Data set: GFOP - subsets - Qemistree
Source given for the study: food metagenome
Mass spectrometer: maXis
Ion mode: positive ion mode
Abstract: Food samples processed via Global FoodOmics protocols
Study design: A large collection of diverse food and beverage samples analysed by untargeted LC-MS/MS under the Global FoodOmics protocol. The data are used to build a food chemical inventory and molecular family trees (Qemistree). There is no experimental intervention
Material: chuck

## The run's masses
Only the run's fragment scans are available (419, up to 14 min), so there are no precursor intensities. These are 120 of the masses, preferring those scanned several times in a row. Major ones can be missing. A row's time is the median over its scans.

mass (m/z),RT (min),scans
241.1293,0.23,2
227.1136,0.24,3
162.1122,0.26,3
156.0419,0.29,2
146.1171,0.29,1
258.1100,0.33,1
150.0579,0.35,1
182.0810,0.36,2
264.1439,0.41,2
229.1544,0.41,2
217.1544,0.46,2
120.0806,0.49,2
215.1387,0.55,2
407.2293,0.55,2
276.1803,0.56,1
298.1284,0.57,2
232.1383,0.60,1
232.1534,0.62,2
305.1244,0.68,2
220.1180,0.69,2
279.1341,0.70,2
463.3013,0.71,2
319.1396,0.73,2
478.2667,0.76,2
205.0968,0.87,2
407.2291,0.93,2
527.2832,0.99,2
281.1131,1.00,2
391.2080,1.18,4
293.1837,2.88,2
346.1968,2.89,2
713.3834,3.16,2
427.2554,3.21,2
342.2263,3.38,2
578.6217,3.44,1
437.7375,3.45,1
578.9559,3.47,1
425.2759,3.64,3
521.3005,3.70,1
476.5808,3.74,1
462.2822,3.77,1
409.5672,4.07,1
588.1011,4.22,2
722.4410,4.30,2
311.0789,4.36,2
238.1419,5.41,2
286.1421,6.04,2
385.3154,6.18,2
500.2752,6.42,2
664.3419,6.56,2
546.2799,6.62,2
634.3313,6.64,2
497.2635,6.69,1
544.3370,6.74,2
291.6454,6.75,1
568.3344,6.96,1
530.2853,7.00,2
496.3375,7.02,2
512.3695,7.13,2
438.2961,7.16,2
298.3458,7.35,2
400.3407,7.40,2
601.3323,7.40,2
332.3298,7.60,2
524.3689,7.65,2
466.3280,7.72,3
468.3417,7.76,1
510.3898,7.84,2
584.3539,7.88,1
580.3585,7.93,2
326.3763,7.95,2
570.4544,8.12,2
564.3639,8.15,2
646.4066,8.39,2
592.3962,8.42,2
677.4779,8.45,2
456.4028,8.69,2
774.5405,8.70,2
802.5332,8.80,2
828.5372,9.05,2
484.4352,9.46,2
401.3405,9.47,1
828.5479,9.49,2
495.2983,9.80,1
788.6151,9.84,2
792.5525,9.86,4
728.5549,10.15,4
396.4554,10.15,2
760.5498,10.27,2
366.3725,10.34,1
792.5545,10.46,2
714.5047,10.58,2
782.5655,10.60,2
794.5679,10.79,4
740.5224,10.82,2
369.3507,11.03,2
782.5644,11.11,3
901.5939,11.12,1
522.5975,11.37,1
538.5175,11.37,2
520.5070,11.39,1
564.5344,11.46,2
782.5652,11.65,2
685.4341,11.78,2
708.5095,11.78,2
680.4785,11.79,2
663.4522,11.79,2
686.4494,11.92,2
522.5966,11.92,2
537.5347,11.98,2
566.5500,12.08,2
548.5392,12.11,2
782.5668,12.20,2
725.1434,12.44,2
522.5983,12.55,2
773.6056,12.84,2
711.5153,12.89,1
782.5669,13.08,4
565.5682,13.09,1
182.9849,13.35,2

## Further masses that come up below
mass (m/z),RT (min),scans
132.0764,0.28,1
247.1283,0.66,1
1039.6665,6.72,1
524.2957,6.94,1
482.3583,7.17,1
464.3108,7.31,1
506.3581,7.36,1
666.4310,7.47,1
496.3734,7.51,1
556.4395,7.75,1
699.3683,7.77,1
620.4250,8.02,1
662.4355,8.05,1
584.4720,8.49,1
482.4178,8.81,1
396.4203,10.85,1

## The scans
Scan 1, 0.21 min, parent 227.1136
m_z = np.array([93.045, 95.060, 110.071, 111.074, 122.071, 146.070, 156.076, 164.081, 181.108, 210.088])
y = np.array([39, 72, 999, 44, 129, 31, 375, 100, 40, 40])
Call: Carnosine, C9H14N4O3, [M+H]+, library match (level 2). SMILES NCCC(O)=NC(Cc1cnc[nH]1)C(=O)O. Class: Peptidomimetics.
Fragment ions:
  93.045 = C5H5N2+ (loss of C4H10N2O3)
  95.060 = C5H7N2+ (loss of C4H8N2O3)
  110.071 = C5H8N3+ histidine immonium
  122.071 = C6H8N3+ (loss of C3H7NO3)
  146.070 = C8H8N3+
  156.076 = C6H10N3O2+ (loss of C3H5NO)
  164.081 = C8H10N3O+ (loss of CH5NO2)
  181.108 = C8H13N4O+ (loss of CH2O2)
  210.088 = C9H12N3O3+ (loss of NH3)

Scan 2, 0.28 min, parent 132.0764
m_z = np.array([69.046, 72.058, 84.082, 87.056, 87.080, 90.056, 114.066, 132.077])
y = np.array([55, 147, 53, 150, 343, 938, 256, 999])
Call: Putatively Creatine (C4H9N3O2, [M+H]+): CN(CC(=O)O)C(=N)N. Belongs to Organic acids and derivatives / Carboxylic acids and derivatives.
Fragment ions:
  69.046 = C3H5N2+ (loss of CH5NO2)
  87.056 = C3H7N2O+ (loss of CH3NO)
  90.056 = C3H8NO2+ (loss of CH2N2)
  114.066 = C4H8N3O+ (loss of H2O)
  132.077 = C4H10N3O2+ (precursor)

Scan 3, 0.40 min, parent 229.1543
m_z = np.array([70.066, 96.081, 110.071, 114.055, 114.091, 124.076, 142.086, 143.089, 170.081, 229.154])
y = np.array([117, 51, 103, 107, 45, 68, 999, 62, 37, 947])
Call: Tentatively Tmap, CC(C(=O)N1CCCC1C(=O)[O-])[N+](C)(C)C (C11H21N2O3, [M]+). Estimated probability 0.68.
Fragment ions:
  70.066 = C4H8N+ (loss of C7H13NO3)
  96.081 = C6H10N+ (loss of C5H11NO3)
  114.055 = C5H8NO2+ (loss of C6H13NO)
  114.091 = C6H12NO+ (loss of C5H9NO2)
  124.076 = C7H10NO+ (loss of C4H11NO2)
  142.086 = C7H12NO2+ (loss of C4H9NO)
  229.154 = C11H21N2O3+ (precursor)
Ranked candidates:
  Tmap, CC(C(=O)N1CCCC1C(=O)[O-])[N+](C)(C)C as [M]+: 0.68
  C[N+](C)(C)CCC(=O)N1CCCC1C(=O)O as [M]+ (in silico): 0.03
  something else: 0.29

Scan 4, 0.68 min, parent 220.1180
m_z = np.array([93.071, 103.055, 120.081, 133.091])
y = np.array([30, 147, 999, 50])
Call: [M+H]+ of C9H17NO5; a weak lead is pantothenic acid, CC(C)(CO)C(O)C(=O)NCCC(=O)O or something close to it. Estimated probability 0.62. Class: Carboxylic acids and derivatives.
Fragment ions:
  103.055 = C8H7+
  120.081 = C8H10N+
Ranked candidates for C9H17NO5 [M+H]+:
  pantothenic acid, CC(C)(CO)C(O)C(=O)NCCC(=O)O: 0.38
  something else: 0.62

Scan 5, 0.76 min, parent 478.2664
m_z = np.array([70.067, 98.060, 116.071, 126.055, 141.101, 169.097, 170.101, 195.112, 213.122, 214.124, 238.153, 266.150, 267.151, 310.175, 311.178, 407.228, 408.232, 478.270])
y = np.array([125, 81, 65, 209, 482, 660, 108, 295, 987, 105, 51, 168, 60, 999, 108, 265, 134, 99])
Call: Likely CC(N)C(=O)N1CCCC1C(=O)N1CCCC1C(=O)N1CCCC1C(=O)N1CCCC1C(=O)O or a close isomer (C23H35N5O6, [M+H]+). Estimated probability 0.74. Class: Polypeptides.
Fragment ions:
  98.060 = C5H8NO+
  116.071 = C5H10NO2+
  126.055 = C6H8NO2+
  141.101 = C7H13N2O+
  169.097 = C8H13N2O2+
  195.112 = C10H15N2O2+
  213.122 = C10H17N2O3+
  238.153 = C12H20N3O2+
  266.150 = C13H20N3O3+
  310.175 = C15H24N3O4+ (loss of C8H12N2O2)
  407.228 = C20H31N4O5+ (loss of C3H5NO)
  478.270 = C23H36N5O6+ (precursor)

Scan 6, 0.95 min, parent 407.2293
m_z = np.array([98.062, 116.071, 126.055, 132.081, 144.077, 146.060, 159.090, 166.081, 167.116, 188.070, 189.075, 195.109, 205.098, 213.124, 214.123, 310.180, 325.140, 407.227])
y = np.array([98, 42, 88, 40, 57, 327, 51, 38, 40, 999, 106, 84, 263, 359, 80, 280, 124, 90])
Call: Level 3: C25H30N2O3 | [M+H]+ | FA 14:4 amide of tryptophan or isomer. (N-acyl amide).
Fragment ions:
  116.071 = C5H10NO2+
  126.055 = C6H8NO2+
  146.060 = C9H8NO+
  159.090 = C10H11N2+
  188.070 = C11H10NO2+
  205.098 = C11H13N2O2+
  213.124 = C10H17N2O3+ (loss of C15H14)
  214.123 = C14H16NO+ (loss of C11H15NO2)
  310.180 = C20H24NO2+ (loss of C5H7NO)

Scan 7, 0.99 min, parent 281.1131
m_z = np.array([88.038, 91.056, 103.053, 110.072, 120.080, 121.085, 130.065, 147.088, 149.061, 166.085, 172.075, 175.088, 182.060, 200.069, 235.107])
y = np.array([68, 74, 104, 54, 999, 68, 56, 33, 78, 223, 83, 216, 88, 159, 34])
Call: Asp-Phe, C13H16N2O5, [M+H]+, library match (level 2). SMILES NC(CC(=O)O)C(=O)NC(Cc1ccccc1)C(=O)O. Class: Organic acids and derivatives / Carboxylic acids and derivatives.
Fragment ions:
  88.038 = C3H6NO2+ (loss of C10H11NO3)
  103.053 = C8H7+ (loss of C5H10N2O5)
  120.080 = C8H10N+ phenylalanine immonium
  130.065 = C9H8N+ (loss of C4H9NO5)
  149.061 = C9H9O2+ (*C(Cc1ccccc1)C(=O)O)
  166.085 = C9H12NO2+ (*NC(Cc1ccccc1)C(=O)O)
  172.075 = C11H10NO+ (loss of C2H7NO4)
  182.060 = C12H8NO+
  200.069 = C12H10NO2+
  235.107 = C12H15N2O3+ (loss of CH2O2)

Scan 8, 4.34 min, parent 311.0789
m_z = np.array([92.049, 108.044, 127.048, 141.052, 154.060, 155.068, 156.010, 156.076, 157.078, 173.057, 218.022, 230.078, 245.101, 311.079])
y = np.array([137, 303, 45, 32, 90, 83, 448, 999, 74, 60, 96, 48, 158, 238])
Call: [M+H]+ of C12H14N4O4S, probably Sulfadimethoxine, COc1cc(NS(=O)(=O)c2ccc(N)cc2)nc(OC)n1. Estimated probability 0.79. Class: Benzene and substituted derivatives.
Fragment ions:
  92.049 = C6H6N+ (*c1ccc(N)cc1)
  108.044 = C6H6NO+
  154.060 = C6H8N3O2+ (*Nc1cc(OC)nc(OC)n1)
  156.010 = C6H6NO2S+ (*S(=O)(=O)c1ccc(N)cc1)
  156.076 = C6H10N3O2+ (*Nc1cc(OC)nc(OC)n1)
  218.022 = C6H8N3O4S+ (*S(=O)(=O)Nc1cc(OC)nc(OC)n1)
  245.101 = C12H13N4O2+ (loss of H2O2S)
  311.079 = C12H15N4O4S+ (precursor)
Ranked candidates for C12H14N4O4S [M+H]+:
  Sulfadimethoxine, COc1cc(NS(=O)(=O)c2ccc(N)cc2)nc(OC)n1: 0.79
  sulphamoprine, COc1cc(OC)nc(NS(=O)(=O)c2ccc(N)cc2)n1: 0.09
  Sulfadoxine, COc1ncnc(NS(=O)(=O)c2ccc(N)cc2)c1OC: 0.05
  something else: 0.07

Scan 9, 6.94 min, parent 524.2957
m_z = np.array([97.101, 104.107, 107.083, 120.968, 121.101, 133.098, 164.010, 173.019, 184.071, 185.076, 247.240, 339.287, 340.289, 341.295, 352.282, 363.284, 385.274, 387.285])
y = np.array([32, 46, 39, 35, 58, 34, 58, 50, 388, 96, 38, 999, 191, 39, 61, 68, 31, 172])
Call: Tentatively the lipid LPS 18:1 (C24H46NO9P, [M+H]+). Estimated probability 0.60.
Fragment ions:
  104.107 = C5H14NO+
  121.101 = C9H13+
  164.010 = C4H7NO4P+
  339.287 = C21H39O3+ (loss of C3H8NO6P)
  352.282 = C21H38NO3+ (loss of C3H9O6P)

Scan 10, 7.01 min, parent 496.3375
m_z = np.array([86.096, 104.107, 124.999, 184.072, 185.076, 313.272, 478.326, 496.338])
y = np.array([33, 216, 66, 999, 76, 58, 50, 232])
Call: Fragments are those of a lysophosphatidylcholine. Mass fits LPC 16:0, C24H50NO7P, as [M+H]+. The spectrum gives chain length, not branching or attachment site.
Fragment ions:
  104.107 = C5H14NO+
  124.999 = C2H6O4P+
  313.272 = C19H37O3+ (loss of C5H14NO4P)
  478.326 = C24H49NO6P+ (loss of H2O)
  496.338 = C24H51NO7P+ (precursor)

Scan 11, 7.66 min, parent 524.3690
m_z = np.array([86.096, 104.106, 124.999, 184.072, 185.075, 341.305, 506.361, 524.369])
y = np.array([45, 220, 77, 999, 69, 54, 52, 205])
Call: LPC 18:0, C26H54NO7P, [M+H]+; lysophosphatidylcholine by its class-specific fragments. The spectrum gives chain length, not branching or attachment site.
Fragment ions:
  86.096 = C5H12N+
  104.106 = C5H14NO+
  124.999 = C2H6O4P+
  341.305 = C21H41O3+ (loss of C5H14NO4P)
  506.361 = C26H53NO6P+ (loss of H2O)
  524.369 = C26H55NO7P+ (precursor)

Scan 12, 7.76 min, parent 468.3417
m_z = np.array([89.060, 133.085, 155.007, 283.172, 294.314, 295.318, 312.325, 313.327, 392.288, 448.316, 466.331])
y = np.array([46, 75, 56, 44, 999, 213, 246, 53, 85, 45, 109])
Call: Probably LPE O-18:0, C23H50NO6P, as [M+H]+. Estimated probability 0.88.
Fragment ions:
  294.314 = C20H40N+
  312.325 = C20H42NO+ (loss of C3H9O5P)
  392.288 = C20H43NO4P+ (loss of C3H8O2)

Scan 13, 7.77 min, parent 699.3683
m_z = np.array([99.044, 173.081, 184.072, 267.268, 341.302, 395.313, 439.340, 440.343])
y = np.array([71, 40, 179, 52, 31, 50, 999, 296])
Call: Tentatively the lipid PI 23:1;O (C32H59O14P, [M+H]+). Estimated probability 0.79.
Fragment ions:
  99.044 = C5H7O2+
  173.081 = C8H13O4+
  267.268 = C18H35O+
  395.313 = C24H43O4+
  439.340 = C26H47O5+

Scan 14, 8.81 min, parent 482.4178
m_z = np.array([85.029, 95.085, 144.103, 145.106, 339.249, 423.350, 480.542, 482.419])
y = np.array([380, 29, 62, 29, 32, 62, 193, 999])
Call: Level 3: CAR 22:1 | C29H55NO4 | [M+H]+.
Fragment ions:
  85.029 = C4H5O2+
  95.085 = C7H11+
  482.419 = C29H56NO4+ (precursor)

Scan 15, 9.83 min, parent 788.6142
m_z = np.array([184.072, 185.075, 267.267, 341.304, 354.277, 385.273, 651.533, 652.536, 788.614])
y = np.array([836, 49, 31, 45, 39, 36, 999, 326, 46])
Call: Level 3: PC 36:1 | C44H86NO8P | [M+H]+. Only the total of carbons and double bonds is known.
Fragment ions:
  341.304 = C21H41O3+
  788.614 = C44H87NO8P+ (precursor)

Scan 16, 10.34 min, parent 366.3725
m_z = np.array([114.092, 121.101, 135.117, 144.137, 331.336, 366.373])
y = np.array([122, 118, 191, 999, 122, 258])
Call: Probably FA 24:1 amide, C24H47NO, as [M+H]+. A better scan would help confirm this. Estimated probability 0.73.
Fragment ions:
  114.092 = C6H12NO+
  121.101 = C9H13+
  135.117 = C10H15+
  144.137 = C8H18NO+
  331.336 = C24H43+ (loss of H2O + NH3)
  366.373 = C24H48NO+ (precursor)

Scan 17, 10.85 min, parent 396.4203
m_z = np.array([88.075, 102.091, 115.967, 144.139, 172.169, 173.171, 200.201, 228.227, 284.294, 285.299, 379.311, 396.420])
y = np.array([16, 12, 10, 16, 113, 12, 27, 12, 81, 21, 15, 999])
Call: [M+H]+ of C26H53NO; a weak lead is N-octyloctadecanamide, CCCCCCCCCCCCCCCCCC(=O)NCCCCCCCC or something close to it. Estimated probability 0.52. Class: Fatty Acyls.
Fragment ions:
  88.075 = C4H10NO+
  102.091 = C5H12NO+
  144.139 = C8H18NO+
  172.169 = C10H22NO+
  200.201 = C12H26NO+ (loss of C14H28)
  284.294 = C18H38NO+ (loss of C8H16)
  396.420 = C26H54NO+ (precursor)
Ranked candidates for C26H53NO [M+H]+:
  N-octyloctadecanamide, CCCCCCCCCCCCCCCCCC(=O)NCCCCCCCC: 0.13
  N-hexadecyldecanamide, CCCCCCCCCCCCCCCCNC(=O)CCCCCCCCC: 0.12
  16-methyl-N-octylheptadecanamide, CCCCCCCCNC(=O)CCCCCCCCCCCCCCC(C)C: 0.07
  N,N-dioctyldecanamide, CCCCCCCCCC(=O)N(CCCCCCCC)CCCCCCCC: 0.04
  something else: 0.64

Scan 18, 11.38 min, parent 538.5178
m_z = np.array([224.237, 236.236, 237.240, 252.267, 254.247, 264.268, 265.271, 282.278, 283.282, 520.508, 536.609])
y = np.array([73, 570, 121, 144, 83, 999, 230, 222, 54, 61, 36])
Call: [M+H]+ of Cer 34:1;O2, C34H67NO3 (rule-based lipid annotation). Only the total of carbons and double bonds is known.
Fragment ions:
  224.237 = C15H30N+
  236.236 = C16H30N+
  252.267 = C17H34N+
  254.247 = C16H32NO+
  264.268 = C18H34N+
  282.278 = C18H36NO+
  520.508 = C34H66NO2+ (loss of H2O)

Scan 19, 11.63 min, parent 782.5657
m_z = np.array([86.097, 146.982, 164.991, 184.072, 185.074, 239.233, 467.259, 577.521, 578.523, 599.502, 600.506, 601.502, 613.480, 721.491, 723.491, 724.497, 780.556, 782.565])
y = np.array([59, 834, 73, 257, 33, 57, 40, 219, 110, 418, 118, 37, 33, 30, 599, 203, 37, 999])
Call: [M+Na]+ of PC 34:1, C42H82NO8P. Estimated probability 0.94.
Fragment ions:
  86.097 = C5H12N+
  146.982 = C2H5NaO4P+
  164.991 = C2H7NaO5P+
  723.491 = C39H73NaO8P+ (loss of C3H9N)
  782.565 = C42H82NNaO8P+ (precursor)

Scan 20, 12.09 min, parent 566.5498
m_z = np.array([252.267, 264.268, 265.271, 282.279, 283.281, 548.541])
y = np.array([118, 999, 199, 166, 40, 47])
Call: Level 3: Cer 18:1;O2/18:0 | C36H71NO3 | [M+H]+.
Fragment ions:
  252.267 = C17H34N+
  264.268 = C18H34N+
  282.279 = C18H36NO+
  548.541 = C36H70NO2+ (loss of H2O)

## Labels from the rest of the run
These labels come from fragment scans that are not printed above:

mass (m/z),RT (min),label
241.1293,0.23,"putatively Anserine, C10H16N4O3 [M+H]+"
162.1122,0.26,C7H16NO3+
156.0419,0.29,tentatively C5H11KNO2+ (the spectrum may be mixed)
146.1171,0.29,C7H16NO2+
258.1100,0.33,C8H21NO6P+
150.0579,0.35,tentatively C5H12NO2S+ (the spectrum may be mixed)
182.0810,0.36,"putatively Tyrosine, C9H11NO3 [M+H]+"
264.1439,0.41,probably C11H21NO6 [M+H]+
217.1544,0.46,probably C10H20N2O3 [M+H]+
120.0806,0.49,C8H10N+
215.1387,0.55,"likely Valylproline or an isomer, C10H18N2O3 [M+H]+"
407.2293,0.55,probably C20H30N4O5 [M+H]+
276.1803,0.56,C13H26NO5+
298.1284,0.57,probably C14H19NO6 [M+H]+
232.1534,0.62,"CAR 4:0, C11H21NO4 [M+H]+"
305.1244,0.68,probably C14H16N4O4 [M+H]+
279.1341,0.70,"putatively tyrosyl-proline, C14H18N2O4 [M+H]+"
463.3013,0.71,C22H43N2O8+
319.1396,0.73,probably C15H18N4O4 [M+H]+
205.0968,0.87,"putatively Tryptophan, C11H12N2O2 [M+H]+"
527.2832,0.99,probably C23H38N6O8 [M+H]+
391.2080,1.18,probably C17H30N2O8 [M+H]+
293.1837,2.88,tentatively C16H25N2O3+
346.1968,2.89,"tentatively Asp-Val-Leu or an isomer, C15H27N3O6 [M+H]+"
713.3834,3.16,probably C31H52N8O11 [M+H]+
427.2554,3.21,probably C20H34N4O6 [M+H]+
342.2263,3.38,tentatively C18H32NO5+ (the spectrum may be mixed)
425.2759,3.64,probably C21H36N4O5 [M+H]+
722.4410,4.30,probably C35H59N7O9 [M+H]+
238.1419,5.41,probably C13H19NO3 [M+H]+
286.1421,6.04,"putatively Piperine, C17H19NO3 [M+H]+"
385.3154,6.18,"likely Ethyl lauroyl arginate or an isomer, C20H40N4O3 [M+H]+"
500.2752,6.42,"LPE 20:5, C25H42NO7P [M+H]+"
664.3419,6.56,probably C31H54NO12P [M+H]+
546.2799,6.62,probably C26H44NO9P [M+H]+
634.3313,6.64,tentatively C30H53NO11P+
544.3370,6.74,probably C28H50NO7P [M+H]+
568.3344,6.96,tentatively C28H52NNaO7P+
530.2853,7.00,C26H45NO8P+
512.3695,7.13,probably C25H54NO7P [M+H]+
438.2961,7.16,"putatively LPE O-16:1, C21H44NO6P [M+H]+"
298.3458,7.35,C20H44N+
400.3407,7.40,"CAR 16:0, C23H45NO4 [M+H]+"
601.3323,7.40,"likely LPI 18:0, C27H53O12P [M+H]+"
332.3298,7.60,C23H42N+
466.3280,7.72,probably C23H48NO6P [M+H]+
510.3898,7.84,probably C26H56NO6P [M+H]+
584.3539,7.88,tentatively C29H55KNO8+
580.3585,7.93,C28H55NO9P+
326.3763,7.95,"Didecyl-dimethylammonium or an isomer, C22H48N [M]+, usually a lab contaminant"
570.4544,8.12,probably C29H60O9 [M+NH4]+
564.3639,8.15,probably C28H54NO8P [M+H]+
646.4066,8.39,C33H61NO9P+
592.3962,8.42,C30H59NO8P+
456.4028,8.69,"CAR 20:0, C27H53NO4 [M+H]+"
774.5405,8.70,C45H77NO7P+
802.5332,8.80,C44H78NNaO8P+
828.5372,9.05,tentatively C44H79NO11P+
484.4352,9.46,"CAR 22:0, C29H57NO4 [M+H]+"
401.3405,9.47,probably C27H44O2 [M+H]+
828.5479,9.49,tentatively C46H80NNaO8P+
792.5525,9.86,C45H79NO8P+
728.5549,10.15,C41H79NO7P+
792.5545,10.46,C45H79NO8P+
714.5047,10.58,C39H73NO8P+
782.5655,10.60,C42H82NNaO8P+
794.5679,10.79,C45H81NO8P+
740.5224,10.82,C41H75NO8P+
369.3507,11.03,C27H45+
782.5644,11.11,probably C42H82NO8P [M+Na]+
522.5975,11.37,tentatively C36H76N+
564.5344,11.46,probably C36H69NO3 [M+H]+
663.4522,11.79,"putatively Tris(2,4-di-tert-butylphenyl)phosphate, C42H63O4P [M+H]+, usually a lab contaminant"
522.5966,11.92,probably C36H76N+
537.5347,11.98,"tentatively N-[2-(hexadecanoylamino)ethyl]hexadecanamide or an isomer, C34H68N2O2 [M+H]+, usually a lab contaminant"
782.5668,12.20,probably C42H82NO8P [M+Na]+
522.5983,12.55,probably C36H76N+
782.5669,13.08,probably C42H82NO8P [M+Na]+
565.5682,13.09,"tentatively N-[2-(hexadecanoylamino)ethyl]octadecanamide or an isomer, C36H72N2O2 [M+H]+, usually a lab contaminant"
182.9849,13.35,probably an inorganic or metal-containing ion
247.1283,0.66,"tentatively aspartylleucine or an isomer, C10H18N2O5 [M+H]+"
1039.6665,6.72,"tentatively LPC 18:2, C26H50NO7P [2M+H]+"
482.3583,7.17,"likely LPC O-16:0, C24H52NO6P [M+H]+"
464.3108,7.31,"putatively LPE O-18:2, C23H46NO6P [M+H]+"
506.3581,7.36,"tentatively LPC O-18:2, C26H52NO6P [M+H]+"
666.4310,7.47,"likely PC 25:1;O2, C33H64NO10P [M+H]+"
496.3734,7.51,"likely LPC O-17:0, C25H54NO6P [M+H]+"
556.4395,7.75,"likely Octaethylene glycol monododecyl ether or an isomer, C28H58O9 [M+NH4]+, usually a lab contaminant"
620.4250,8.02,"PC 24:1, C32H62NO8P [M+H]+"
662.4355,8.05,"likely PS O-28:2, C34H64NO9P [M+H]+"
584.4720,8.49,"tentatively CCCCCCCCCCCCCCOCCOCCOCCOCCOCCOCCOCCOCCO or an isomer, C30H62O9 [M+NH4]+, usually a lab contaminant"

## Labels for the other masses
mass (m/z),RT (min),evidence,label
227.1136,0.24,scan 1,"putatively Carnosine, C9H14N4O3 [M+H]+"
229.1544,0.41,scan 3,"tentatively Tmap, C11H21N2O3 [M]+"
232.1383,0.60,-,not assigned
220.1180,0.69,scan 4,"tentatively pantothenic acid or an isomer, C9H17NO5 [M+H]+"
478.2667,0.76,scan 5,"likely CC(N)C(=O)N1CCCC1C(=O)N1CCCC1C(=O)N1CCCC1C(=O)N1CCCC1C(=O)O or an isomer, C23H35N5O6 [M+H]+"
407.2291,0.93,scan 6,"tentatively FA 14:4 amide of tryptophan or an isomer, C25H30N2O3 [M+H]+"
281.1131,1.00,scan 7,"putatively Asp-Phe, C13H16N2O5 [M+H]+"
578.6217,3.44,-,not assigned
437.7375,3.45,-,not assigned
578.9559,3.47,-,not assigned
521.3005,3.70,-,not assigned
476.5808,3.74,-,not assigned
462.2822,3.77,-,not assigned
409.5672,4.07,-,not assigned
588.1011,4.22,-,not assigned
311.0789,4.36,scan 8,"likely Sulfadimethoxine, C12H14N4O4S [M+H]+, often an added standard"
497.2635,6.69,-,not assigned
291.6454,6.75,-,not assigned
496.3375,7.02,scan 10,"LPC 16:0, C24H50NO7P [M+H]+"
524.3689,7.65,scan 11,"LPC 18:0, C26H54NO7P [M+H]+"
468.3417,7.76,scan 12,"likely LPE O-18:0, C23H50NO6P [M+H]+"
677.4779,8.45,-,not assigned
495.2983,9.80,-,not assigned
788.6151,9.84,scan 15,"PC 36:1, C44H86NO8P [M+H]+"
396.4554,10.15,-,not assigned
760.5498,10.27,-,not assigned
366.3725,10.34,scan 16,"likely FA 24:1 amide, C24H47NO [M+H]+, usually a lab contaminant"
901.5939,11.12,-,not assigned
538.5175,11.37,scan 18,"Cer 34:1;O2, C34H67NO3 [M+H]+"
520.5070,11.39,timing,probably [M+H-H2O]+ of the molecule that gives 538.5175 (Cer 34:1;O2)
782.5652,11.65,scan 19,"PC 34:1, C42H82NO8P [M+Na]+"
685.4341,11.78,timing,"probably [M+Na]+ of the molecule that gives 663.4522 (putatively Tris(2,4-di-tert-butylphenyl)phosphate), usually a lab contaminant"
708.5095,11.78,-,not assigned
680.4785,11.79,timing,"probably [M+NH4]+ of the molecule that gives 663.4522 (putatively Tris(2,4-di-tert-butylphenyl)phosphate), usually a lab contaminant"
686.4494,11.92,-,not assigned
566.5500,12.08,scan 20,"Cer 18:1;O2/18:0, C36H71NO3 [M+H]+"
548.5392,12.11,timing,probably [M+H-H2O]+ of the molecule that gives 566.5500 (Cer 18:1;O2/18:0)
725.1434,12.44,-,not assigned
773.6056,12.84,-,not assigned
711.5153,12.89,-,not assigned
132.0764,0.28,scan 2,"putatively Creatine, C4H9N3O2 [M+H]+"
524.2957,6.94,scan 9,"tentatively LPS 18:1, C24H46NO9P [M+H]+"
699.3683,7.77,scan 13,"tentatively PI 23:1;O, C32H59O14P [M+H]+"
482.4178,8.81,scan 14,"CAR 22:1, C29H55NO4 [M+H]+"
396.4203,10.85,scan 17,"tentatively N-octyloctadecanamide or an isomer, C26H53NO [M+H]+, usually a lab contaminant"

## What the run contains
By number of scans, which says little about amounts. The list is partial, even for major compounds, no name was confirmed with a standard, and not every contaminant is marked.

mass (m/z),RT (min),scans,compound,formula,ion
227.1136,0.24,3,putatively Carnosine,C9H14N4O3,[M+H]+
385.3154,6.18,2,likely Ethyl lauroyl arginate or an isomer,C20H40N4O3,[M+H]+
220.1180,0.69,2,tentatively pantothenic acid or an isomer,C9H17NO5,[M+H]+
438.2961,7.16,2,putatively LPE O-16:1,C21H44NO6P,[M+H]+
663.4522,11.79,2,"putatively Tris(2,4-di-tert-butylphenyl)phosphate, usually a lab contaminant",C42H63O4P,[M+H]+
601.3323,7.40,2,likely LPI 18:0,C27H53O12P,[M+H]+
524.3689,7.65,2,LPC 18:0,C26H54NO7P,[M+H]+
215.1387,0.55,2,likely Valylproline or an isomer,C10H18N2O3,[M+H]+
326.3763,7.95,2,"Didecyl-dimethylammonium or an isomer, usually a lab contaminant",C22H48N,[M]+
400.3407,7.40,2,CAR 16:0,C23H45NO4,[M+H]+
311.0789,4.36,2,"likely Sulfadimethoxine, often an added standard",C12H14N4O4S,[M+H]+
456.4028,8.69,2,CAR 20:0,C27H53NO4,[M+H]+
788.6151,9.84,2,PC 36:1,C44H86NO8P,[M+H]+
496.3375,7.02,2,LPC 16:0,C24H50NO7P,[M+H]+
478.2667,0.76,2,likely CC(N)C(=O)N1CCCC1C(=O)N1CCCC1C(=O)N1CCCC1C(=O)N1CCCC1C(=O)O or an isomer,C23H35N5O6,[M+H]+
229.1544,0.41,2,tentatively Tmap,C11H21N2O3,[M]+
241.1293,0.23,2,putatively Anserine,C10H16N4O3,[M+H]+
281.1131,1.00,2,putatively Asp-Phe,C13H16N2O5,[M+H]+
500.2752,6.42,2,LPE 20:5,C25H42NO7P,[M+H]+
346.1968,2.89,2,tentatively Asp-Val-Leu or an isomer,C15H27N3O6,[M+H]+
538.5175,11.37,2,Cer 34:1;O2,C34H67NO3,[M+H]+
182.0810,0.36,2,putatively Tyrosine,C9H11NO3,[M+H]+
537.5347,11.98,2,"tentatively N-[2-(hexadecanoylamino)ethyl]hexadecanamide or an isomer, usually a lab contaminant",C34H68N2O2,[M+H]+
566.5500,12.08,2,Cer 18:1;O2/18:0,C36H71NO3,[M+H]+
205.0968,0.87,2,putatively Tryptophan,C11H12N2O2,[M+H]+
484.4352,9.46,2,CAR 22:0,C29H57NO4,[M+H]+
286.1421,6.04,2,putatively Piperine,C17H19NO3,[M+H]+
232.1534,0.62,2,CAR 4:0,C11H21NO4,[M+H]+
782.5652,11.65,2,PC 34:1,C42H82NO8P,[M+Na]+
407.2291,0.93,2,tentatively FA 14:4 amide of tryptophan or an isomer,C25H30N2O3,[M+H]+
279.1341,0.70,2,putatively tyrosyl-proline,C14H18N2O4,[M+H]+
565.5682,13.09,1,"tentatively N-[2-(hexadecanoylamino)ethyl]octadecanamide or an isomer, usually a lab contaminant",C36H72N2O2,[M+H]+
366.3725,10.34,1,"likely FA 24:1 amide, usually a lab contaminant",C24H47NO,[M+H]+
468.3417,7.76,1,likely LPE O-18:0,C23H50NO6P,[M+H]+
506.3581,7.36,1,tentatively LPC O-18:2,C26H52NO6P,[M+H]+
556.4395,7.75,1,"likely Octaethylene glycol monododecyl ether or an isomer, usually a lab contaminant",C28H58O9,[M+NH4]+
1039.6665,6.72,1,tentatively LPC 18:2,C26H50NO7P,[2M+H]+
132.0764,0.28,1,putatively Creatine,C4H9N3O2,[M+H]+
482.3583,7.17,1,likely LPC O-16:0,C24H52NO6P,[M+H]+
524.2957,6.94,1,tentatively LPS 18:1,C24H46NO9P,[M+H]+
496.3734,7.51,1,likely LPC O-17:0,C25H54NO6P,[M+H]+
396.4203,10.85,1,"tentatively N-octyloctadecanamide or an isomer, usually a lab contaminant",C26H53NO,[M+H]+
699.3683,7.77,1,tentatively PI 23:1;O,C32H59O14P,[M+H]+
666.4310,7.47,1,likely PC 25:1;O2,C33H64NO10P,[M+H]+
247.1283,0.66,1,tentatively aspartylleucine or an isomer,C10H18N2O5,[M+H]+
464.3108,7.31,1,putatively LPE O-18:2,C23H46NO6P,[M+H]+
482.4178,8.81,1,CAR 22:1,C29H55NO4,[M+H]+
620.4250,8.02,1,PC 24:1,C32H62NO8P,[M+H]+
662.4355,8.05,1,likely PS O-28:2,C34H64NO9P,[M+H]+
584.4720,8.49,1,"tentatively CCCCCCCCCCCCCCOCCOCCOCCOCCOCCOCCOCCOCCO or an isomer, usually a lab contaminant",C30H62O9,[M+NH4]+